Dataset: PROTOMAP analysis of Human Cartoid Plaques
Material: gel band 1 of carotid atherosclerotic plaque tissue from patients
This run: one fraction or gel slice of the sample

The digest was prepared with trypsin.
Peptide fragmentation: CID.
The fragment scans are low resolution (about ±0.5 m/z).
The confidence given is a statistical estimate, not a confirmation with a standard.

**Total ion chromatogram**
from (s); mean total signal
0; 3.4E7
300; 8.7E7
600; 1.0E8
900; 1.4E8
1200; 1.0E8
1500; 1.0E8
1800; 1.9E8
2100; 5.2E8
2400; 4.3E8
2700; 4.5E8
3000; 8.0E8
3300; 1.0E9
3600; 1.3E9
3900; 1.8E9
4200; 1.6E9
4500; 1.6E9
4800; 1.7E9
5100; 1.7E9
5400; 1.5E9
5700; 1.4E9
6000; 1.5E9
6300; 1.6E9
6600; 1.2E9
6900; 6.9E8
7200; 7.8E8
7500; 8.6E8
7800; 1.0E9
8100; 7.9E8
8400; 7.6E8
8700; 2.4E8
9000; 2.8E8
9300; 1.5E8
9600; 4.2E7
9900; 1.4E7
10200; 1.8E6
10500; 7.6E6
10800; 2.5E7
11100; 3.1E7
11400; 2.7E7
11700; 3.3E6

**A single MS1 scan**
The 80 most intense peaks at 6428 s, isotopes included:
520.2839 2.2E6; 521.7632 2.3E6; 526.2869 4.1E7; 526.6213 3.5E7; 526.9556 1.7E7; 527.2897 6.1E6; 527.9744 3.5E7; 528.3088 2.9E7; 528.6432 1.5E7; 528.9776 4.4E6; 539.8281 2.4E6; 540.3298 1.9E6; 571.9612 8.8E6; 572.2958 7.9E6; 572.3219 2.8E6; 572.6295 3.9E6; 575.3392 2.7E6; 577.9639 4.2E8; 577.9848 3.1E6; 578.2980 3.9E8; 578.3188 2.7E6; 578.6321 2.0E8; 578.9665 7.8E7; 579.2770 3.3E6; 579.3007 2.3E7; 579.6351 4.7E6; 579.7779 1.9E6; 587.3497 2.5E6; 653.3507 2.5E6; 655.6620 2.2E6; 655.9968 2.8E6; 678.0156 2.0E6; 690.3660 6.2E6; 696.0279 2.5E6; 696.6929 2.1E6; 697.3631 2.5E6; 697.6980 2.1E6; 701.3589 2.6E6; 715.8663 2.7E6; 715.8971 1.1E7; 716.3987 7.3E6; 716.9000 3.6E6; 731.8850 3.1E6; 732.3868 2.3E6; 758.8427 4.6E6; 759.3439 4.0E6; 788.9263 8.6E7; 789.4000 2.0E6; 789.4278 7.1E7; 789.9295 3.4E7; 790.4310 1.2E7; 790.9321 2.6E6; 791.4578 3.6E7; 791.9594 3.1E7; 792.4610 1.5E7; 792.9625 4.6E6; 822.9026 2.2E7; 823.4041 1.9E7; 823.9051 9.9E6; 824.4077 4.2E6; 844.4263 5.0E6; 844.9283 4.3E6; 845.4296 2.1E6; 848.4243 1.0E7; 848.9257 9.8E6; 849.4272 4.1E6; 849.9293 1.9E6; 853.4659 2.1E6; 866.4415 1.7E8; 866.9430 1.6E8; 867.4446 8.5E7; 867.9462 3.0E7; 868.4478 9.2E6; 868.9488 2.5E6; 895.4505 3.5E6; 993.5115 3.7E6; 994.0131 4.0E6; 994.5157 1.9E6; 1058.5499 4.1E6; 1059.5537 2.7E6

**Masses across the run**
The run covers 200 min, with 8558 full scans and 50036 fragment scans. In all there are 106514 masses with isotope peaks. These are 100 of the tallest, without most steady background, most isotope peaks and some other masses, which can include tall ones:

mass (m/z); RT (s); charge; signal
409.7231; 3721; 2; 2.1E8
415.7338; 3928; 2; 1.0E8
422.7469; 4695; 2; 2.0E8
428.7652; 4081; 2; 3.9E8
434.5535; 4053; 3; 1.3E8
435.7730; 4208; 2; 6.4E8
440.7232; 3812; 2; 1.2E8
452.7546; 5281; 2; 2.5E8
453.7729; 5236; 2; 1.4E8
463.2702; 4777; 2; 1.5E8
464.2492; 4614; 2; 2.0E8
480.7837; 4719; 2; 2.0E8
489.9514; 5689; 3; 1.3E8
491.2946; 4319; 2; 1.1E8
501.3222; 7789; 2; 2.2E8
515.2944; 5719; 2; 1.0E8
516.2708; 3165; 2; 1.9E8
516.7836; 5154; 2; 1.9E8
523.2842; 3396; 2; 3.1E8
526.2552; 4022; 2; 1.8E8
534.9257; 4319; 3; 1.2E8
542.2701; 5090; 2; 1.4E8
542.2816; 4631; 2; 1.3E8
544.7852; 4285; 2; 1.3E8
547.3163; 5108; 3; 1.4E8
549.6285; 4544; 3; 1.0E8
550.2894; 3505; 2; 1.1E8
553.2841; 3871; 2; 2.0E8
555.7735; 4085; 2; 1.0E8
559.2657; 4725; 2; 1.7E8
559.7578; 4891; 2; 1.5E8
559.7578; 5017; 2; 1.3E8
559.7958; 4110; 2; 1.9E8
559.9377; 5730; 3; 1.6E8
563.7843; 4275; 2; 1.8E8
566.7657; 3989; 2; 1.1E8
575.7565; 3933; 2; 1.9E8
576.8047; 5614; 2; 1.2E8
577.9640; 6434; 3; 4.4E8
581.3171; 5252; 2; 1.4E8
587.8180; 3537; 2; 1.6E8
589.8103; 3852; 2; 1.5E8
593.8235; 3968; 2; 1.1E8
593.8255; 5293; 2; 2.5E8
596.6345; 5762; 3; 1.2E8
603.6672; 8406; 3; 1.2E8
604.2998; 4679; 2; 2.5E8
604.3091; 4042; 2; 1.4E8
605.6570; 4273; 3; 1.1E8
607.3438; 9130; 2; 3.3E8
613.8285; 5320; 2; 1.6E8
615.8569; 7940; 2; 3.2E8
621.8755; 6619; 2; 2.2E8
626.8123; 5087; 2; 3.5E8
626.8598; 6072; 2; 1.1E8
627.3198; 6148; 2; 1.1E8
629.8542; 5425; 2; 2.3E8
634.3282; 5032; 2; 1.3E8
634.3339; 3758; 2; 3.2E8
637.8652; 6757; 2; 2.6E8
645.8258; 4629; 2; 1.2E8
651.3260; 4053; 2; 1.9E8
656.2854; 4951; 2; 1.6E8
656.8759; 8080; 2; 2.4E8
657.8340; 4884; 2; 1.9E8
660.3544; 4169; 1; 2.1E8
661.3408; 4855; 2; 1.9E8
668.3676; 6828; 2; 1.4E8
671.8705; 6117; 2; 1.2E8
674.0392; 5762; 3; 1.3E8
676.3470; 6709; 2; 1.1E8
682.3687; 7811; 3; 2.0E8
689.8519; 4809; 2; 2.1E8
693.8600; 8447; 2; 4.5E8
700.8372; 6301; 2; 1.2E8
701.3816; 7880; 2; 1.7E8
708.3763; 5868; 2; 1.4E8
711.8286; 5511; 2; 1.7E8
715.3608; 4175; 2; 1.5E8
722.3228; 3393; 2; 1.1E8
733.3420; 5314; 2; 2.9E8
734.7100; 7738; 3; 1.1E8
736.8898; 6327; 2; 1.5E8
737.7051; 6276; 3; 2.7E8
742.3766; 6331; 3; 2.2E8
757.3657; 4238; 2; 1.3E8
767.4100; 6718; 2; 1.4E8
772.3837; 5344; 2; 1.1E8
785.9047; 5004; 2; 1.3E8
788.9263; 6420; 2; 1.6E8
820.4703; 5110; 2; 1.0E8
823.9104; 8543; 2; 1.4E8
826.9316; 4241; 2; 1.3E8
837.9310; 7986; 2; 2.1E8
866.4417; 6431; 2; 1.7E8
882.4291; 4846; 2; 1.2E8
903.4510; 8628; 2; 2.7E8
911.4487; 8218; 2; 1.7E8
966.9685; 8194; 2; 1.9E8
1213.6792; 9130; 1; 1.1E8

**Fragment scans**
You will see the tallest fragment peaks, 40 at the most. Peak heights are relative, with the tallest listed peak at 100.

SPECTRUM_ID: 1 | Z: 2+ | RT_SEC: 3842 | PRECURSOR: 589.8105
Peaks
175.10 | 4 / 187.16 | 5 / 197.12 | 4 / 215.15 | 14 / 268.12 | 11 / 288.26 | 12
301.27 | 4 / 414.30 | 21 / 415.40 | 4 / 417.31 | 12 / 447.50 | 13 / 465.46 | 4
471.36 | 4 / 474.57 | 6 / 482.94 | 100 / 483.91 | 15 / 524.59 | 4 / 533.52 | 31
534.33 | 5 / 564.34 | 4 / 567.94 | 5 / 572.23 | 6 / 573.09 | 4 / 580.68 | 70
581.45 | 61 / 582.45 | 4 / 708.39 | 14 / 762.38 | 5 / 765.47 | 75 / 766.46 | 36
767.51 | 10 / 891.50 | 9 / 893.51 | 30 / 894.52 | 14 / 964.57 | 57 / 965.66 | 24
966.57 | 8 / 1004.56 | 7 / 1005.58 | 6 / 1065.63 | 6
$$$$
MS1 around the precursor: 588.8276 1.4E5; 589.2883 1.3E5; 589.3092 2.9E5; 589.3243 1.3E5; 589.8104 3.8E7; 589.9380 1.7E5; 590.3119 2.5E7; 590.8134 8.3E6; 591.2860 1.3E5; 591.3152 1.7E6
Proposed sequence: ITAQGQYELR
ID confidence: 0.99
Competing matches: -
From: Tenascin (TNC, P24821)
Peak labels: 175.10 (y1), 187.16 (a2), 197.12 (b2-H2O), 215.15 (b2), 268.12 (b3-H2O), 288.26 (y2), 414.30 (b4), 415.40 (b4 isotope), 417.31 (y3), 447.50 (y7++), 471.36 (b5), 482.94 (y8++), 533.52 (y9++), 580.68 (p-H2O++), 708.39 (y5), 762.38 (b7), 765.47 (y6), 766.46 (y6 isotope), 891.50 (b8), 893.51 (y7), 894.52 (y7 isotope), 964.57 (y8), 965.66 (y8 isotope), 1004.56 (b9), 1065.63 (y9)

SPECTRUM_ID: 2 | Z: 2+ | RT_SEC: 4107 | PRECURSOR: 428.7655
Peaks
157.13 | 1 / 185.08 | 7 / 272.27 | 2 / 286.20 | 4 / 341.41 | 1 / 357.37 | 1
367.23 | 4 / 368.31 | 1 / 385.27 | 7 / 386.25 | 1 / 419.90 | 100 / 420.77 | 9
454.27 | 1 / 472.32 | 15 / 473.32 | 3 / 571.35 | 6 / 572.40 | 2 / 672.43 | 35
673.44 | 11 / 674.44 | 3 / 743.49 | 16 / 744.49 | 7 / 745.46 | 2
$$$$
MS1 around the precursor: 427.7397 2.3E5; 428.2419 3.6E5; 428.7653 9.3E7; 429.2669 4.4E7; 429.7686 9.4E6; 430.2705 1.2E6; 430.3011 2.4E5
Proposed sequence: VTIASLPR
ID confidence: 0.75
Competing matches: another sequence or form (0.25)
From: Inositol 1,4,5-triphosphate receptor associated 2 (IRAG2, Q12912), if the peptide is right
Peak labels: 157.13 (y1-H2O), 286.20 (a3), 419.90 (p-H2O++), 472.32 (y4 or b5)

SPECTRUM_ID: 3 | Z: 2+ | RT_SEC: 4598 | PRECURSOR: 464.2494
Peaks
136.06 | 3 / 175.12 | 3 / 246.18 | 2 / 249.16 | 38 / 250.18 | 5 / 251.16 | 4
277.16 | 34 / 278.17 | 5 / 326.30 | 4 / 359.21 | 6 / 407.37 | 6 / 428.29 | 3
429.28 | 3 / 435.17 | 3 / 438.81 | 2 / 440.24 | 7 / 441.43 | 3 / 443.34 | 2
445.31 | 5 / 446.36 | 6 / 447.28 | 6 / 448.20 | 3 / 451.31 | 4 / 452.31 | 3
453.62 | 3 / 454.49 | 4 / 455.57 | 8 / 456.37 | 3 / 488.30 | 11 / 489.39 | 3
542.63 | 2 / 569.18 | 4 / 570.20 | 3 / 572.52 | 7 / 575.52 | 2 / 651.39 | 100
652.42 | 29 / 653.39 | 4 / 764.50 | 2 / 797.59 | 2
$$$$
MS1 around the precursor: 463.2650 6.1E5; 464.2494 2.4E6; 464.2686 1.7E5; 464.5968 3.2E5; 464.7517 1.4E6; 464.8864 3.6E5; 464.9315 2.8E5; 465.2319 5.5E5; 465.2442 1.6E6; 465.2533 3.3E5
Proposed sequence: YLYEIAR
ID confidence: 0.99
Competing matches: -
From: Albumin (ALB, P02768)
Peak labels: 175.12 (y1), 246.18 (y2), 249.16 (a2), 277.16 (b2), 326.30 (y5++), 359.21 (y3), 440.24 (b3), 441.43 (b3 isotope), 455.57 (p-H2O++), 488.30 (y4), 489.39 (y4 isotope), 569.18 (b4), 651.39 (y5), 652.42 (y5 isotope), 764.50 (y6)

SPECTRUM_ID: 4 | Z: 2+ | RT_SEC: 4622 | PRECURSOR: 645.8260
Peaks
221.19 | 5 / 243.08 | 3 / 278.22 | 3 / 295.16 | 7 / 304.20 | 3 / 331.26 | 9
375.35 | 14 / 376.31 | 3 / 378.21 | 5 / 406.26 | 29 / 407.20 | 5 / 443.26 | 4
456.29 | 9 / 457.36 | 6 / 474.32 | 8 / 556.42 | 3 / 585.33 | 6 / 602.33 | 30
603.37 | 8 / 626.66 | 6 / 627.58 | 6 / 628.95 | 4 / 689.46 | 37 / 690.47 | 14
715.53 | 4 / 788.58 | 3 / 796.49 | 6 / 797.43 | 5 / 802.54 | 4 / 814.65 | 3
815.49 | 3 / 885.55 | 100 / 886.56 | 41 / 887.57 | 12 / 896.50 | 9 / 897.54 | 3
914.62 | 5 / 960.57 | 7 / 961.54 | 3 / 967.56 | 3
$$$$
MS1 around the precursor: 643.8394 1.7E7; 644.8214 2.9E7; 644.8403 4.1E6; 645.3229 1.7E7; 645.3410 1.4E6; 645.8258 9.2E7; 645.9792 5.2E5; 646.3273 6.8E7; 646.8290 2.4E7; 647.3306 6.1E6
Proposed sequence: YGGQPVPNFPSK
ID confidence: 0.99
Competing matches: -
From: Filamin-A (FLNA, P21333)
Peak labels: 221.19 (b2), 278.22 (b3), 331.26 (y3), 378.21 (a4), 406.26 (b4), 407.20 (b4 isotope), 585.33 (b6-NH3), 602.33 (b6), 603.37 (b6 isotope), 689.46 (y6), 690.47 (y6 isotope), 788.58 (y7), 796.49 (b8-NH3), 885.55 (y8), 886.56 (y8 isotope), 960.57 (b9), 961.54 (b9 isotope)

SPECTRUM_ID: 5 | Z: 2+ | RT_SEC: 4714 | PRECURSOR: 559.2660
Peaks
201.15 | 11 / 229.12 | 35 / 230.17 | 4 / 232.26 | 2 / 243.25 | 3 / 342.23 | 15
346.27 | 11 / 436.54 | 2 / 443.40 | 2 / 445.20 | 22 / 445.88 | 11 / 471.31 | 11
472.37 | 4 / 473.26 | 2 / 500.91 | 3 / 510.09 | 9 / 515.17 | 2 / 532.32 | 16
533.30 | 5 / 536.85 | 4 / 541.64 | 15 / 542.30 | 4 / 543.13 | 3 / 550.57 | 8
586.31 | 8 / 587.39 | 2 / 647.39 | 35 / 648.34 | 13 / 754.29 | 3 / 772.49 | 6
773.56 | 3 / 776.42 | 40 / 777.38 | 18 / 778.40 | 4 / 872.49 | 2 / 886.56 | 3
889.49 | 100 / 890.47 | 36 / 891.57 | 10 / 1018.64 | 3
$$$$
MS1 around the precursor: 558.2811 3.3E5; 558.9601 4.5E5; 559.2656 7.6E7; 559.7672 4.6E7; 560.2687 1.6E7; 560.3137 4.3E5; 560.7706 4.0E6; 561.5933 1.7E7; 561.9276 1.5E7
Proposed sequence: VELEDWNGR
ID confidence: 0.99
Competing matches: -
From: Fibrinogen gamma chain (FGG, P02679)
Peak labels: 201.15 (a2), 229.12 (b2), 232.26 (y2), 342.23 (b3), 346.27 (y3), 443.40 (a4), 445.20 (y7++), 471.31 (b4), 472.37 (b4 isotope), 500.91 (y8-H2O++), 510.09 (y8++), 532.32 (y4), 533.30 (y4 isotope), 550.57 (p-H2O++), 586.31 (b5), 587.39 (b5 isotope), 647.39 (y5), 648.34 (y5 isotope), 754.29 (b6-H2O), 772.49 (b6), 773.56 (b6 isotope), 776.42 (y6), 777.38 (y6 isotope), 872.49 (y7-NH3), 886.56 (b7), 889.49 (y7), 890.47 (y7 isotope), 1018.64 (y8)

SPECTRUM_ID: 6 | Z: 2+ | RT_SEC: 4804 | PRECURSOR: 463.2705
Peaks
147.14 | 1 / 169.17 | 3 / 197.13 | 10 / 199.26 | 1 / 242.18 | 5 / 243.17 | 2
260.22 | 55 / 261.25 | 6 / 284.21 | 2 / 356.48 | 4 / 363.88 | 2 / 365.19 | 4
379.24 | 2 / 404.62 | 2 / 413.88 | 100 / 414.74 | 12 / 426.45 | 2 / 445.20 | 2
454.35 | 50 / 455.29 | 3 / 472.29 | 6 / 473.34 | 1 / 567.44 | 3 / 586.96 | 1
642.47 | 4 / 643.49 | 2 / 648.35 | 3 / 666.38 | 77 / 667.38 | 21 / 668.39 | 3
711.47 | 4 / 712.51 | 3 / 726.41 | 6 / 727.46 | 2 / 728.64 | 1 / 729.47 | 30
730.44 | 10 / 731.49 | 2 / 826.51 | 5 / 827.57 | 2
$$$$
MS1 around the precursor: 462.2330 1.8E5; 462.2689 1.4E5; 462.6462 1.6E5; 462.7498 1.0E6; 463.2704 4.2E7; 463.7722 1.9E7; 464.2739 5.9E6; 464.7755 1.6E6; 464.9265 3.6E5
Proposed sequence: VPSGLPDLK
ID confidence: 0.99
Competing matches: -
From: Biglycan (BGN, P21810)
Peak labels: 147.14 (y1), 169.17 (a2), 197.13 (b2), 242.18 (y2-H2O), 260.22 (y2), 284.21 (b3), 365.19 (y7++), 413.88 (y8++), 472.29 (y4), 473.34 (y4 isotope), 567.44 (y5-H2O), 642.47 (y6), 643.49 (y6 isotope), 648.35 (b7-H2O), 666.38 (b7), 667.38 (b7 isotope), 711.47 (y7-H2O), 729.47 (y7), 730.44 (y7 isotope), 826.51 (y8), 827.57 (y8 isotope)

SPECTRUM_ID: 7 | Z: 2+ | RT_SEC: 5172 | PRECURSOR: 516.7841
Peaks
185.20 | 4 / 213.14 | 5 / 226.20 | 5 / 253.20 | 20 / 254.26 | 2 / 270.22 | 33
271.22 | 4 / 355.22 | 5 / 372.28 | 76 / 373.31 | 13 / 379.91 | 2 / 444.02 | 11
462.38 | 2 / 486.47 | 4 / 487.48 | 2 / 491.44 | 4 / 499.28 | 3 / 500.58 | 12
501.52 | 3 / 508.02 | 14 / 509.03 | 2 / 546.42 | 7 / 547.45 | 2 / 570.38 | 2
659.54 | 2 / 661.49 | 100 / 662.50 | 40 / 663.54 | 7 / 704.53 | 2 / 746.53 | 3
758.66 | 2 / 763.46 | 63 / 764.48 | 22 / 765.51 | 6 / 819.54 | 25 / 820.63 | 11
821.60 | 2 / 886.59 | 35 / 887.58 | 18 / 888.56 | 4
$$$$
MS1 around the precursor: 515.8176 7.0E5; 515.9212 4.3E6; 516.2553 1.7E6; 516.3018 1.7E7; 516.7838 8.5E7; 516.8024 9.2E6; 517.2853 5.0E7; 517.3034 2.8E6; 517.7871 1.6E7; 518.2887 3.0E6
Proposed sequence: IRPFFPQQ
ID confidence: 0.90
Competing matches: -
From: Fibrinogen beta chain (FGB, P02675)
Peak labels: 253.20 (b2-NH3), 270.22 (b2), 355.22 (y3-NH3), 372.28 (y3), 373.31 (y3 isotope), 444.02 (b7++), 486.47 (a4), 508.02 (p-H2O++), 661.49 (b5), 662.50 (b5 isotope), 758.66 (b6), 763.46 (y6), 764.48 (y6 isotope), 886.59 (b7), 887.58 (b7 isotope)

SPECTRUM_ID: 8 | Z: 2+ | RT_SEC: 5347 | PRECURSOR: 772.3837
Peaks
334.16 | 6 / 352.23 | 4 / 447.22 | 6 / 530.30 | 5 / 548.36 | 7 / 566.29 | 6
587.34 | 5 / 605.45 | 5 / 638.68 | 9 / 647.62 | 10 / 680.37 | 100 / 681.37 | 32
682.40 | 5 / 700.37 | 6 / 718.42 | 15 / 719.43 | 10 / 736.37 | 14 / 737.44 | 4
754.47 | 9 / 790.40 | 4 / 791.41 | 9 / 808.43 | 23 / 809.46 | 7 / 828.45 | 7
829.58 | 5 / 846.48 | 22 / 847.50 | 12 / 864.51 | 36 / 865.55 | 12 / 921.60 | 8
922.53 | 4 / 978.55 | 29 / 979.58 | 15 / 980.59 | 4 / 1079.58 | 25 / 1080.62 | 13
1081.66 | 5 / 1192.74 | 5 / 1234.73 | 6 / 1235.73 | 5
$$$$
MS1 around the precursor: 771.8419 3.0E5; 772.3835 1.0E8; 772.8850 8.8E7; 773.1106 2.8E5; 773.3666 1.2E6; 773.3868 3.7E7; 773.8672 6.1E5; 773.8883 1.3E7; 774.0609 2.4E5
Proposed sequence: SYTITGLQPGTDYK
ID confidence: 0.99
Competing matches: -
From: Fibronectin (FN1, P02751)
Peak labels: 334.16 (b3-H2O), 352.23 (b3), 447.22 (b4-H2O), 548.36 (b5-H2O), 605.45 (b6-H2O), 647.62 (y12++), 680.37 (y6), 681.37 (y6 isotope), 718.42 (b7-H2O), 736.37 (b7), 737.44 (b7 isotope), 790.40 (y7-H2O), 791.41 (y7-NH3), 808.43 (y7), 809.46 (y7 isotope), 846.48 (b8-H2O), 864.51 (b8), 865.55 (b8 isotope), 921.60 (y8), 922.53 (y8 isotope), 978.55 (y9), 979.58 (y9 isotope), 1079.58 (y10), 1080.62 (y10 isotope), 1192.74 (y11), 1234.73 (b12), 1235.73 (b12 isotope)

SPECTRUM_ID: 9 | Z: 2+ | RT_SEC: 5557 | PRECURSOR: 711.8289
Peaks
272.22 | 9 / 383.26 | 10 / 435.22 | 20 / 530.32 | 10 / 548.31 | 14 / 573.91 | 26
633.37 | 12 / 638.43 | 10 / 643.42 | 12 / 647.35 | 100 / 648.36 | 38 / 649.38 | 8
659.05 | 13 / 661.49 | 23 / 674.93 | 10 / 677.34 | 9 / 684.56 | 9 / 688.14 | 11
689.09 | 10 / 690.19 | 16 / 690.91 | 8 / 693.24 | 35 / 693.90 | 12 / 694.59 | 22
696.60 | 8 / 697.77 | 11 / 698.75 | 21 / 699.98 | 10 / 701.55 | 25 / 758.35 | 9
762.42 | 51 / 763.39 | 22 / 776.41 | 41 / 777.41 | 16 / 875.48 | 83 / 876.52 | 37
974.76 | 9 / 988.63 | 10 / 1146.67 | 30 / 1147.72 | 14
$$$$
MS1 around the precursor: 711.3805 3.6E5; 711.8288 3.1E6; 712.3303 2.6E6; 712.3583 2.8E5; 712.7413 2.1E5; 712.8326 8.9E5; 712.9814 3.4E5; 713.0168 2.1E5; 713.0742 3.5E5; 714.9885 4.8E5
Proposed sequence: FEDGVLDPDYPR
ID confidence: 0.99
Competing matches: -
From: Vitronectin (VTN, P04004)
Peak labels: 272.22 (y2), 435.22 (y3), 530.32 (b5-H2O), 548.31 (b5), 573.91 (y10++), 633.37 (a6), 638.43 (y11++), 643.42 (b6-H2O), 647.35 (y5), 648.36 (y5 isotope), 661.49 (b6), 758.35 (b7-H2O), 762.42 (y6), 763.39 (y6 isotope), 776.41 (b7), 777.41 (b7 isotope), 875.48 (y7), 876.52 (y7 isotope), 988.63 (b9), 1146.67 (y10), 1147.72 (y10 isotope)

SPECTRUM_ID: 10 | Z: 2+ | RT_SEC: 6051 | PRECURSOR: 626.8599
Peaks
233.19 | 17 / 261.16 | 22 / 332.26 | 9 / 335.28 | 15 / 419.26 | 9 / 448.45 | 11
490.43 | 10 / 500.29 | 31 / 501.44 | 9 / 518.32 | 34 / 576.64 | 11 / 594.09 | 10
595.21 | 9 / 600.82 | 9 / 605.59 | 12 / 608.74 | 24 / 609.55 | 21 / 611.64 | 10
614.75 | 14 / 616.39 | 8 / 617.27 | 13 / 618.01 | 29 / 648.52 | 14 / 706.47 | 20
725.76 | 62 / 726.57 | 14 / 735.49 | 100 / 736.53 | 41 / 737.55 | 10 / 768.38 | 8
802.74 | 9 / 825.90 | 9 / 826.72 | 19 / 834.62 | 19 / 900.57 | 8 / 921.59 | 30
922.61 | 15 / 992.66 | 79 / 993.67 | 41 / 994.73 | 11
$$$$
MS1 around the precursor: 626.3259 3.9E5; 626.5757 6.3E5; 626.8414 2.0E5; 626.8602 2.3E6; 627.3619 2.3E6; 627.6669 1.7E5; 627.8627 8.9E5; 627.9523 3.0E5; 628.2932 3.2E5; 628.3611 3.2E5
Proposed sequence: FLASVSTVLTSK
ID confidence: 0.99
Competing matches: -
From: Hemoglobin subunit alpha (HBA1, P69905) (or a close relative)
Peak labels: 233.19 (a2), 261.16 (b2), 332.26 (b3), 335.28 (y3), 419.26 (b4), 448.45 (y4), 490.43 (a5), 500.29 (b5-H2O), 501.44 (b5-H2O isotope), 518.32 (b5), 618.01 (p-H2O++), 648.52 (y6), 706.47 (b7), 735.49 (y7), 736.53 (y7 isotope), 834.62 (y8), 900.57 (b9-H2O), 921.59 (y9), 922.61 (y9 isotope), 992.66 (y10), 993.67 (y10 isotope)

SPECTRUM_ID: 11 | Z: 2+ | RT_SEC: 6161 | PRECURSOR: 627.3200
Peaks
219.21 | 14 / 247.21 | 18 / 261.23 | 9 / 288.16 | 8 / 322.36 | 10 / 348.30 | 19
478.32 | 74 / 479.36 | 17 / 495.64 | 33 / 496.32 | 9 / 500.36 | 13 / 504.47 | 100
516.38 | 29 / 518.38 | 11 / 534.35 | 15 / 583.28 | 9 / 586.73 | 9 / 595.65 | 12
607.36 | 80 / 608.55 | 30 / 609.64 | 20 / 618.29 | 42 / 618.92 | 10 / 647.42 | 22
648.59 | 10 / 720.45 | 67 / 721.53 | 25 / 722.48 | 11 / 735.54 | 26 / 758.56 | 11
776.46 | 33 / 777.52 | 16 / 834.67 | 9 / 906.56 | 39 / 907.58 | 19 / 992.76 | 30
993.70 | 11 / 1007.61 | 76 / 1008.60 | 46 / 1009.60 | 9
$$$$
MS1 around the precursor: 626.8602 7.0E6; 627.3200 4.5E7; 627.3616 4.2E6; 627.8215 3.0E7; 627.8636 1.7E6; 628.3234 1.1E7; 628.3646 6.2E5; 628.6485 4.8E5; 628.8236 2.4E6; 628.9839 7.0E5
Proposed sequence: FVTWIEGVM[Oxidation]R
ID confidence: 0.99
Competing matches: -
From: Plasminogen (PLG, P00747)
Peak labels: 219.21 (a2), 247.21 (b2), 322.36 (y2), 348.30 (b3), 478.32 (y4), 479.36 (y4 isotope), 504.47 (y8++), 516.38 (b4-H2O), 534.35 (b4), 607.36 (y5), 608.55 (y5 isotope), 618.29 (p-H2O++), 647.42 (b5), 648.59 (b5 isotope), 720.45 (y6), 721.53 (y6 isotope), 758.56 (b6-H2O), 776.46 (b6), 777.52 (b6 isotope), 906.56 (y7), 907.58 (y7 isotope), 1007.61 (y8), 1008.60 (y8 isotope)

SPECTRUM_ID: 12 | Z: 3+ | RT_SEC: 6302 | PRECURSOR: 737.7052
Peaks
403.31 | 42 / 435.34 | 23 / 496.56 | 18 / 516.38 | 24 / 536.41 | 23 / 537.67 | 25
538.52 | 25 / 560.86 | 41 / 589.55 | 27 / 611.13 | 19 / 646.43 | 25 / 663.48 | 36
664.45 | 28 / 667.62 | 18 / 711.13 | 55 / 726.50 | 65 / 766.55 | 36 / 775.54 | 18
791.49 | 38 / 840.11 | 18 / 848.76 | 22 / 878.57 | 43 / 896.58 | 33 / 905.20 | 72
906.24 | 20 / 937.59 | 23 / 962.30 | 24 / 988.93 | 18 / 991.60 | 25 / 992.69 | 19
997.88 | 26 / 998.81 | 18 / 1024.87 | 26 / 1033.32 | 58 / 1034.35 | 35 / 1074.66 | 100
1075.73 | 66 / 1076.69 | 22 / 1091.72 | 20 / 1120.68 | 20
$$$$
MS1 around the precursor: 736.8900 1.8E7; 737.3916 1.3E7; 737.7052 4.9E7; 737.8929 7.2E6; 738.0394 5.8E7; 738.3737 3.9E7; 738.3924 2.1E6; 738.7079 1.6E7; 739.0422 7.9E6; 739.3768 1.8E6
Proposed sequence: LGEHNIDVLEGNEQFINAAK
ID confidence: 0.99
Competing matches: -
From: Trypsin (P00761, Sus scrofa), a common contaminant
Peak labels: 403.31 (y4), 496.56 (b9++), 516.38 (y5), 560.86 (b10++), 589.55 (b11++), 611.13 (y11++), 663.48 (y6), 667.62 (y12++), 711.13 (b13++), 791.49 (y7), 848.76 (b15++), 878.57 (b8), 905.20 (b16++), 962.30 (b17++), 991.60 (b9), 992.69 (b9 isotope), 997.88 (b18++), 1033.32 (b19++), 1091.72 (y10), 1120.68 (b10)

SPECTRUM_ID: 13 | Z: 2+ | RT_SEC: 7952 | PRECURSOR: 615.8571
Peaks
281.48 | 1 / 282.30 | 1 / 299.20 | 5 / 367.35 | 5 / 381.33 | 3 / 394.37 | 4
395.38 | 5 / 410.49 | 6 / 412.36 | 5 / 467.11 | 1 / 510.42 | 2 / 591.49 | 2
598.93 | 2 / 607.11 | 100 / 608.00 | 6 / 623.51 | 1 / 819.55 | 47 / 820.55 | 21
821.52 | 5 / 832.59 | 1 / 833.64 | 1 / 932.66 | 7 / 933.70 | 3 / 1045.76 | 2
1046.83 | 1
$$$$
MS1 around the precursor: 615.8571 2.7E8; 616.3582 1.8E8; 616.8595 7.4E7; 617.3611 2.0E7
Proposed sequence: QGLLPVLESFK
ID confidence: 0.99
Competing matches: -
From: Apolipoprotein A-I (APOA1, P02647)
Peak labels: 282.30 (b3-NH3), 299.20 (b3), 381.33 (y3), 394.37 (b4-H2O), 395.38 (b4-NH3), 410.49 (y7++), 412.36 (b4), 510.42 (y4), 591.49 (b6-NH3), 607.11 (p-H2O++), 819.55 (y7), 820.55 (y7 isotope), 832.59 (b8-H2O), 932.66 (y8), 933.70 (y8 isotope)

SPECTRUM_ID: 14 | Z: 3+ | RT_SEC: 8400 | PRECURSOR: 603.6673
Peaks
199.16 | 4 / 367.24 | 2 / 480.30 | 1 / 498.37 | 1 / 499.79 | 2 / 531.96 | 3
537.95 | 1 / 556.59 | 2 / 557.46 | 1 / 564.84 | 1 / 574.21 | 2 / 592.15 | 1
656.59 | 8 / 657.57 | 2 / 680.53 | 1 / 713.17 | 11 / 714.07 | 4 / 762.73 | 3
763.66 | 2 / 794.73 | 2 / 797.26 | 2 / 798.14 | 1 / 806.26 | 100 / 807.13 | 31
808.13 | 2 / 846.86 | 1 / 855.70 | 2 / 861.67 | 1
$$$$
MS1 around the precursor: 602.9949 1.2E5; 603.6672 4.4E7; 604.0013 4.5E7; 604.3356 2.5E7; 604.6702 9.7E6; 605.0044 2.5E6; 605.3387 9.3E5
Proposed sequence: VVSVLTVLHQDWLN[Deamidated]GK
ID confidence: 0.75
Competing matches: VVSVLTVLHQ[Deamidated]DWLNGK (0.15)
From: Immunoglobulin gamma-1 heavy chain (P0DOX5) (or a close relative)
Peak labels, assuming the first: 199.16 (b2), 499.79 (y8++), 556.59 (y9++), 656.59 (y11++), 713.17 (y12++), 762.73 (y13++), 806.26 (y14++), 855.70 (y15++)

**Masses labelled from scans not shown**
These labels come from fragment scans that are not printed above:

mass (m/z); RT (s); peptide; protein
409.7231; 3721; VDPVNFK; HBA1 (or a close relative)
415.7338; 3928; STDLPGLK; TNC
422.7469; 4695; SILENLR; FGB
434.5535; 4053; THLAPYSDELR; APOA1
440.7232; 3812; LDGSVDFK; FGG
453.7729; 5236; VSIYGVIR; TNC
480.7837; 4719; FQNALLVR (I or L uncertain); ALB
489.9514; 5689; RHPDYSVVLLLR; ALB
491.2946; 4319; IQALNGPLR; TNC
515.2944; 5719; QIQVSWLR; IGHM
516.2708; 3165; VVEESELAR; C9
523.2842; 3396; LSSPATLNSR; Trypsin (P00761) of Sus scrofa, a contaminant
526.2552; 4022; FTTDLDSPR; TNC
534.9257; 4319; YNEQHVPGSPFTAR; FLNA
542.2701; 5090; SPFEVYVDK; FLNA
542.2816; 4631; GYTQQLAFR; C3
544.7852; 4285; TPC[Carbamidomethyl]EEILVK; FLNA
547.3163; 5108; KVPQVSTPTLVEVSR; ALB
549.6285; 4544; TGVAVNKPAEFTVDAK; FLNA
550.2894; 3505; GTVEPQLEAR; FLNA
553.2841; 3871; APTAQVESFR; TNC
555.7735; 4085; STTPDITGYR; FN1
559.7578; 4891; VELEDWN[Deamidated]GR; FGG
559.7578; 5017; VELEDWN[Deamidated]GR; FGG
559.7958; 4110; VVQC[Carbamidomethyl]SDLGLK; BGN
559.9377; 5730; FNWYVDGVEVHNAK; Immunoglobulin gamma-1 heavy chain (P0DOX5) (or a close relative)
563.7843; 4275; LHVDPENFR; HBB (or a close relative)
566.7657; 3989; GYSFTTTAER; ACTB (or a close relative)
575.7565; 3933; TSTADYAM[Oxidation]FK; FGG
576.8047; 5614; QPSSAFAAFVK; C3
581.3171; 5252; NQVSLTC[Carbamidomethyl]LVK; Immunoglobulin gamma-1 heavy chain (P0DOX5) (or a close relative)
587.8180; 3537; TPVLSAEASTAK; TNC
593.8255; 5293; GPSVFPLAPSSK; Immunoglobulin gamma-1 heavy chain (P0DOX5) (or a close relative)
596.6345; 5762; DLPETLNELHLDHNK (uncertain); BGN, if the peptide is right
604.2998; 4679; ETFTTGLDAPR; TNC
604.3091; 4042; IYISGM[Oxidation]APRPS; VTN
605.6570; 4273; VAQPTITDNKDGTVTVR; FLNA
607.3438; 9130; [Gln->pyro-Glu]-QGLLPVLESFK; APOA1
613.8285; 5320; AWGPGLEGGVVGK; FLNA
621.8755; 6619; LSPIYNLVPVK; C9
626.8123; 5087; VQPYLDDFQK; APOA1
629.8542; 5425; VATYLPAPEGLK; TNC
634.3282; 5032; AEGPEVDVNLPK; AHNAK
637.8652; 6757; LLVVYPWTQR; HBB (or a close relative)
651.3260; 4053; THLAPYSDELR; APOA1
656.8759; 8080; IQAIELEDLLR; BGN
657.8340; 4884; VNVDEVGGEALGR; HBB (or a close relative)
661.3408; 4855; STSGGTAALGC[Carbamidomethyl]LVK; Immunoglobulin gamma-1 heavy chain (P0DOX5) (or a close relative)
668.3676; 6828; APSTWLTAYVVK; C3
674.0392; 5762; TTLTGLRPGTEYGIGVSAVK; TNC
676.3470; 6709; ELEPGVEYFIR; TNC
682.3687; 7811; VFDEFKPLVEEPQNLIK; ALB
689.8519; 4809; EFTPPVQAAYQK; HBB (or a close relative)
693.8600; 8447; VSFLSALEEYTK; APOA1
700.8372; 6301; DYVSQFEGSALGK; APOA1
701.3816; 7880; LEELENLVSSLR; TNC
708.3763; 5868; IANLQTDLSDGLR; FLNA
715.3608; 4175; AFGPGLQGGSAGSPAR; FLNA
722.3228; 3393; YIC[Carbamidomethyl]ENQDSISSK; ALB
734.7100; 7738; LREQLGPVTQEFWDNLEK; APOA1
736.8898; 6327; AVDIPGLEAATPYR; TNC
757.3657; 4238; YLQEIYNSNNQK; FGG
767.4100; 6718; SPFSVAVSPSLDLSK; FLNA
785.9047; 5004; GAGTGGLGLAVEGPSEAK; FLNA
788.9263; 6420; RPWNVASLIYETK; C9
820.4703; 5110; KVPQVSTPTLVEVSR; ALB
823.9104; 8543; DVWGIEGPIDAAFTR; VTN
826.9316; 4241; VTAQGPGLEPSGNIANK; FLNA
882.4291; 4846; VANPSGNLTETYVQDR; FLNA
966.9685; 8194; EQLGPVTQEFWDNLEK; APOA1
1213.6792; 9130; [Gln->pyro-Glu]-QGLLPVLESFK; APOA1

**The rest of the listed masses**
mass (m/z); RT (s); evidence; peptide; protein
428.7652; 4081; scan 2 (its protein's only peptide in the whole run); VTIASLPR (uncertain); IRAG2, if the peptide is right (rests on one peptide)
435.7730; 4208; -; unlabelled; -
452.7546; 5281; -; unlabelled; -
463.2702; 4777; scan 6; VPSGLPDLK; BGN
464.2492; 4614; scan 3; YLYEIAR; ALB
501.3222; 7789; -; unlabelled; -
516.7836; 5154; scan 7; IRPFFPQQ; FGB
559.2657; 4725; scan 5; VELEDWNGR; FGG
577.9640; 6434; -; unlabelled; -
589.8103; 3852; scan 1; ITAQGQYELR; TNC
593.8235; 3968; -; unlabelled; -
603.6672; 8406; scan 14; VVSVLTVLHQDWLN[Deamidated]GK (site uncertain); Immunoglobulin gamma-1 heavy chain (P0DOX5) (or a close relative)
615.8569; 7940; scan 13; QGLLPVLESFK; APOA1
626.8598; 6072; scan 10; FLASVSTVLTSK; HBA1 (or a close relative)
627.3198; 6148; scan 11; FVTWIEGVM[Oxidation]R; PLG
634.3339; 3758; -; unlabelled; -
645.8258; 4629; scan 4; YGGQPVPNFPSK; FLNA
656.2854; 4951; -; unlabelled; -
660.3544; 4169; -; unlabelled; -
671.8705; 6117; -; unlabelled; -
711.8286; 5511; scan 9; FEDGVLDPDYPR; VTN
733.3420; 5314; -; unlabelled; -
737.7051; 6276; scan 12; LGEHNIDVLEGNEQFINAAK; Trypsin (P00761) of Sus scrofa, a contaminant
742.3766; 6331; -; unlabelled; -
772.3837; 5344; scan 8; SYTITGLQPGTDYK; FN1
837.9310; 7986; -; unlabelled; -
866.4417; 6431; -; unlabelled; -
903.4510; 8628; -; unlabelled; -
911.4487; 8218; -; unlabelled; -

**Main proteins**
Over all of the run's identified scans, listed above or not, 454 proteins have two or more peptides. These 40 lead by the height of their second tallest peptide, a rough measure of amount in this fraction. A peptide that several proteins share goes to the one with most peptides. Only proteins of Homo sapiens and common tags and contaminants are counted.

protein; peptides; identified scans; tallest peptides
Apolipoprotein A-I (APOA1, P02647); 51; 361; 4.5E8 3.5E8 3.3E8
Trypsin (P00761, Sus scrofa), a common contaminant; 12; 82; 6.6E8 3.1E8 2.7E8
Tenascin (TNC, P24821); 105; 663; 2.5E8 2.5E8 2.3E8
Immunoglobulin gamma-1 heavy chain (P0DOX5); 28; 200; 2.5E8 2.3E8 2.2E8
Hemoglobin subunit beta (HBB, P68871); 24; 145; 2.6E8 2.1E8 1.9E8
Albumin (ALB, P02768); 62; 376; 2.9E8 2.0E8 2.0E8
Biglycan (BGN, P21810); 20; 124; 2.4E8 1.9E8 1.5E8
Complement component C9 (C9, P02748); 34; 122; 2.2E8 1.9E8 1.6E8
Fibrinogen beta chain (FGB, P02675); 28; 120; 2.0E8 1.9E8 9.8E7
Fibrinogen gamma chain (FGG, P02679); 36; 155; 1.9E8 1.7E8 1.3E8
Vitronectin (VTN, P04004); 24; 110; 1.7E8 1.7E8 1.4E8
Filamin-A (FLNA, P21333); 150; 643; 1.6E8 1.5E8 1.5E8
Complement C3 (C3, P01024); 70; 220; 1.4E8 1.3E8 1.2E8
Hemoglobin subunit alpha (HBA1, P69905); 22; 89; 2.1E8 1.1E8 8.6E7
Fibronectin (FN1, P02751); 90; 382; 1.1E8 1.0E8 9.3E7
Immunoglobulin heavy constant mu (IGHM, P01871); 15; 43; 1.0E8 9.0E7 5.4E7
Serum amyloid P-component (APCS, P02743); 9; 28; 9.8E7 8.8E7 7.3E7
Neuroblast differentiation-associated protein AHNAK (AHNAK, Q09666); 211; 459; 1.3E8 8.0E7 7.9E7
Collagen alpha-3(VI) chain (COL6A3, P12111); 129; 401; 8.7E7 7.7E7 7.6E7
Ceruloplasmin (CP, P00450); 34; 118; 8.3E7 7.3E7 5.5E7
Histone H4 (H4C1, P62805); 7; 21; 7.5E7 6.6E7 3.3E7
Keratin, type II cytoskeletal 1 (KRT1, P04264), a common contaminant; 37; 91; 2.0E8 6.2E7 6.2E7
Phospholipid transfer protein (PLTP, P55058); 15; 63; 7.2E7 6.0E7 2.0E7
Actin, cytoplasmic 1 (ACTB, P60709); 24; 74; 1.1E8 5.8E7 5.2E7
Plasma protease C1 inhibitor (SERPING1, P05155); 19; 83; 8.9E7 5.5E7 4.3E7
Apolipoprotein A-IV (APOA4, P06727); 25; 71; 6.9E7 5.4E7 4.0E7
Fibrinogen alpha chain (FGA, P02671); 19; 64; 6.0E7 5.4E7 4.1E7
Plasminogen (PLG, P00747); 44; 140; 1.1E8 4.9E7 4.1E7
Alpha-1-antitrypsin (SERPINA1, P01009); 28; 127; 6.6E7 4.6E7 4.4E7
Beta-2-glycoprotein 1 (APOH, P02749); 17; 100; 5.5E7 4.6E7 3.1E7
Immunoglobulin kappa light chain (P0DOX7); 10; 100; 9.2E7 4.6E7 4.4E7
Metalloproteinase inhibitor 1 (TIMP1, P01033); 7; 17; 4.8E7 4.6E7 3.1E7
Adipocyte enhancer-binding protein 1 (AEBP1, Q8IUX7); 32; 101; 4.8E7 4.5E7 3.6E7
Alpha-2-macroglobulin (A2M, P01023); 48; 163; 4.7E7 4.4E7 3.6E7
Inter-alpha-trypsin inhibitor heavy chain H2 (ITIH2, P19823); 25; 78; 7.4E7 4.4E7 3.5E7
Complement factor H (CFH, P08603); 40; 84; 7.1E7 4.3E7 3.0E7
Immunoglobulin lambda-1 light chain (P0DOX8) (or a close relative); 4; 43; 4.3E7 4.3E7 6.2E6
Apolipoprotein A-II (APOA2, P02652); 7; 14; 5.5E7 4.3E7 1.0E7
Complement component C7 (C7, P10643); 28; 58; 4.4E7 3.7E7 3.3E7
Kininogen-1 (KNG1, P01042); 18; 46; 8.1E7 3.7E7 1.5E7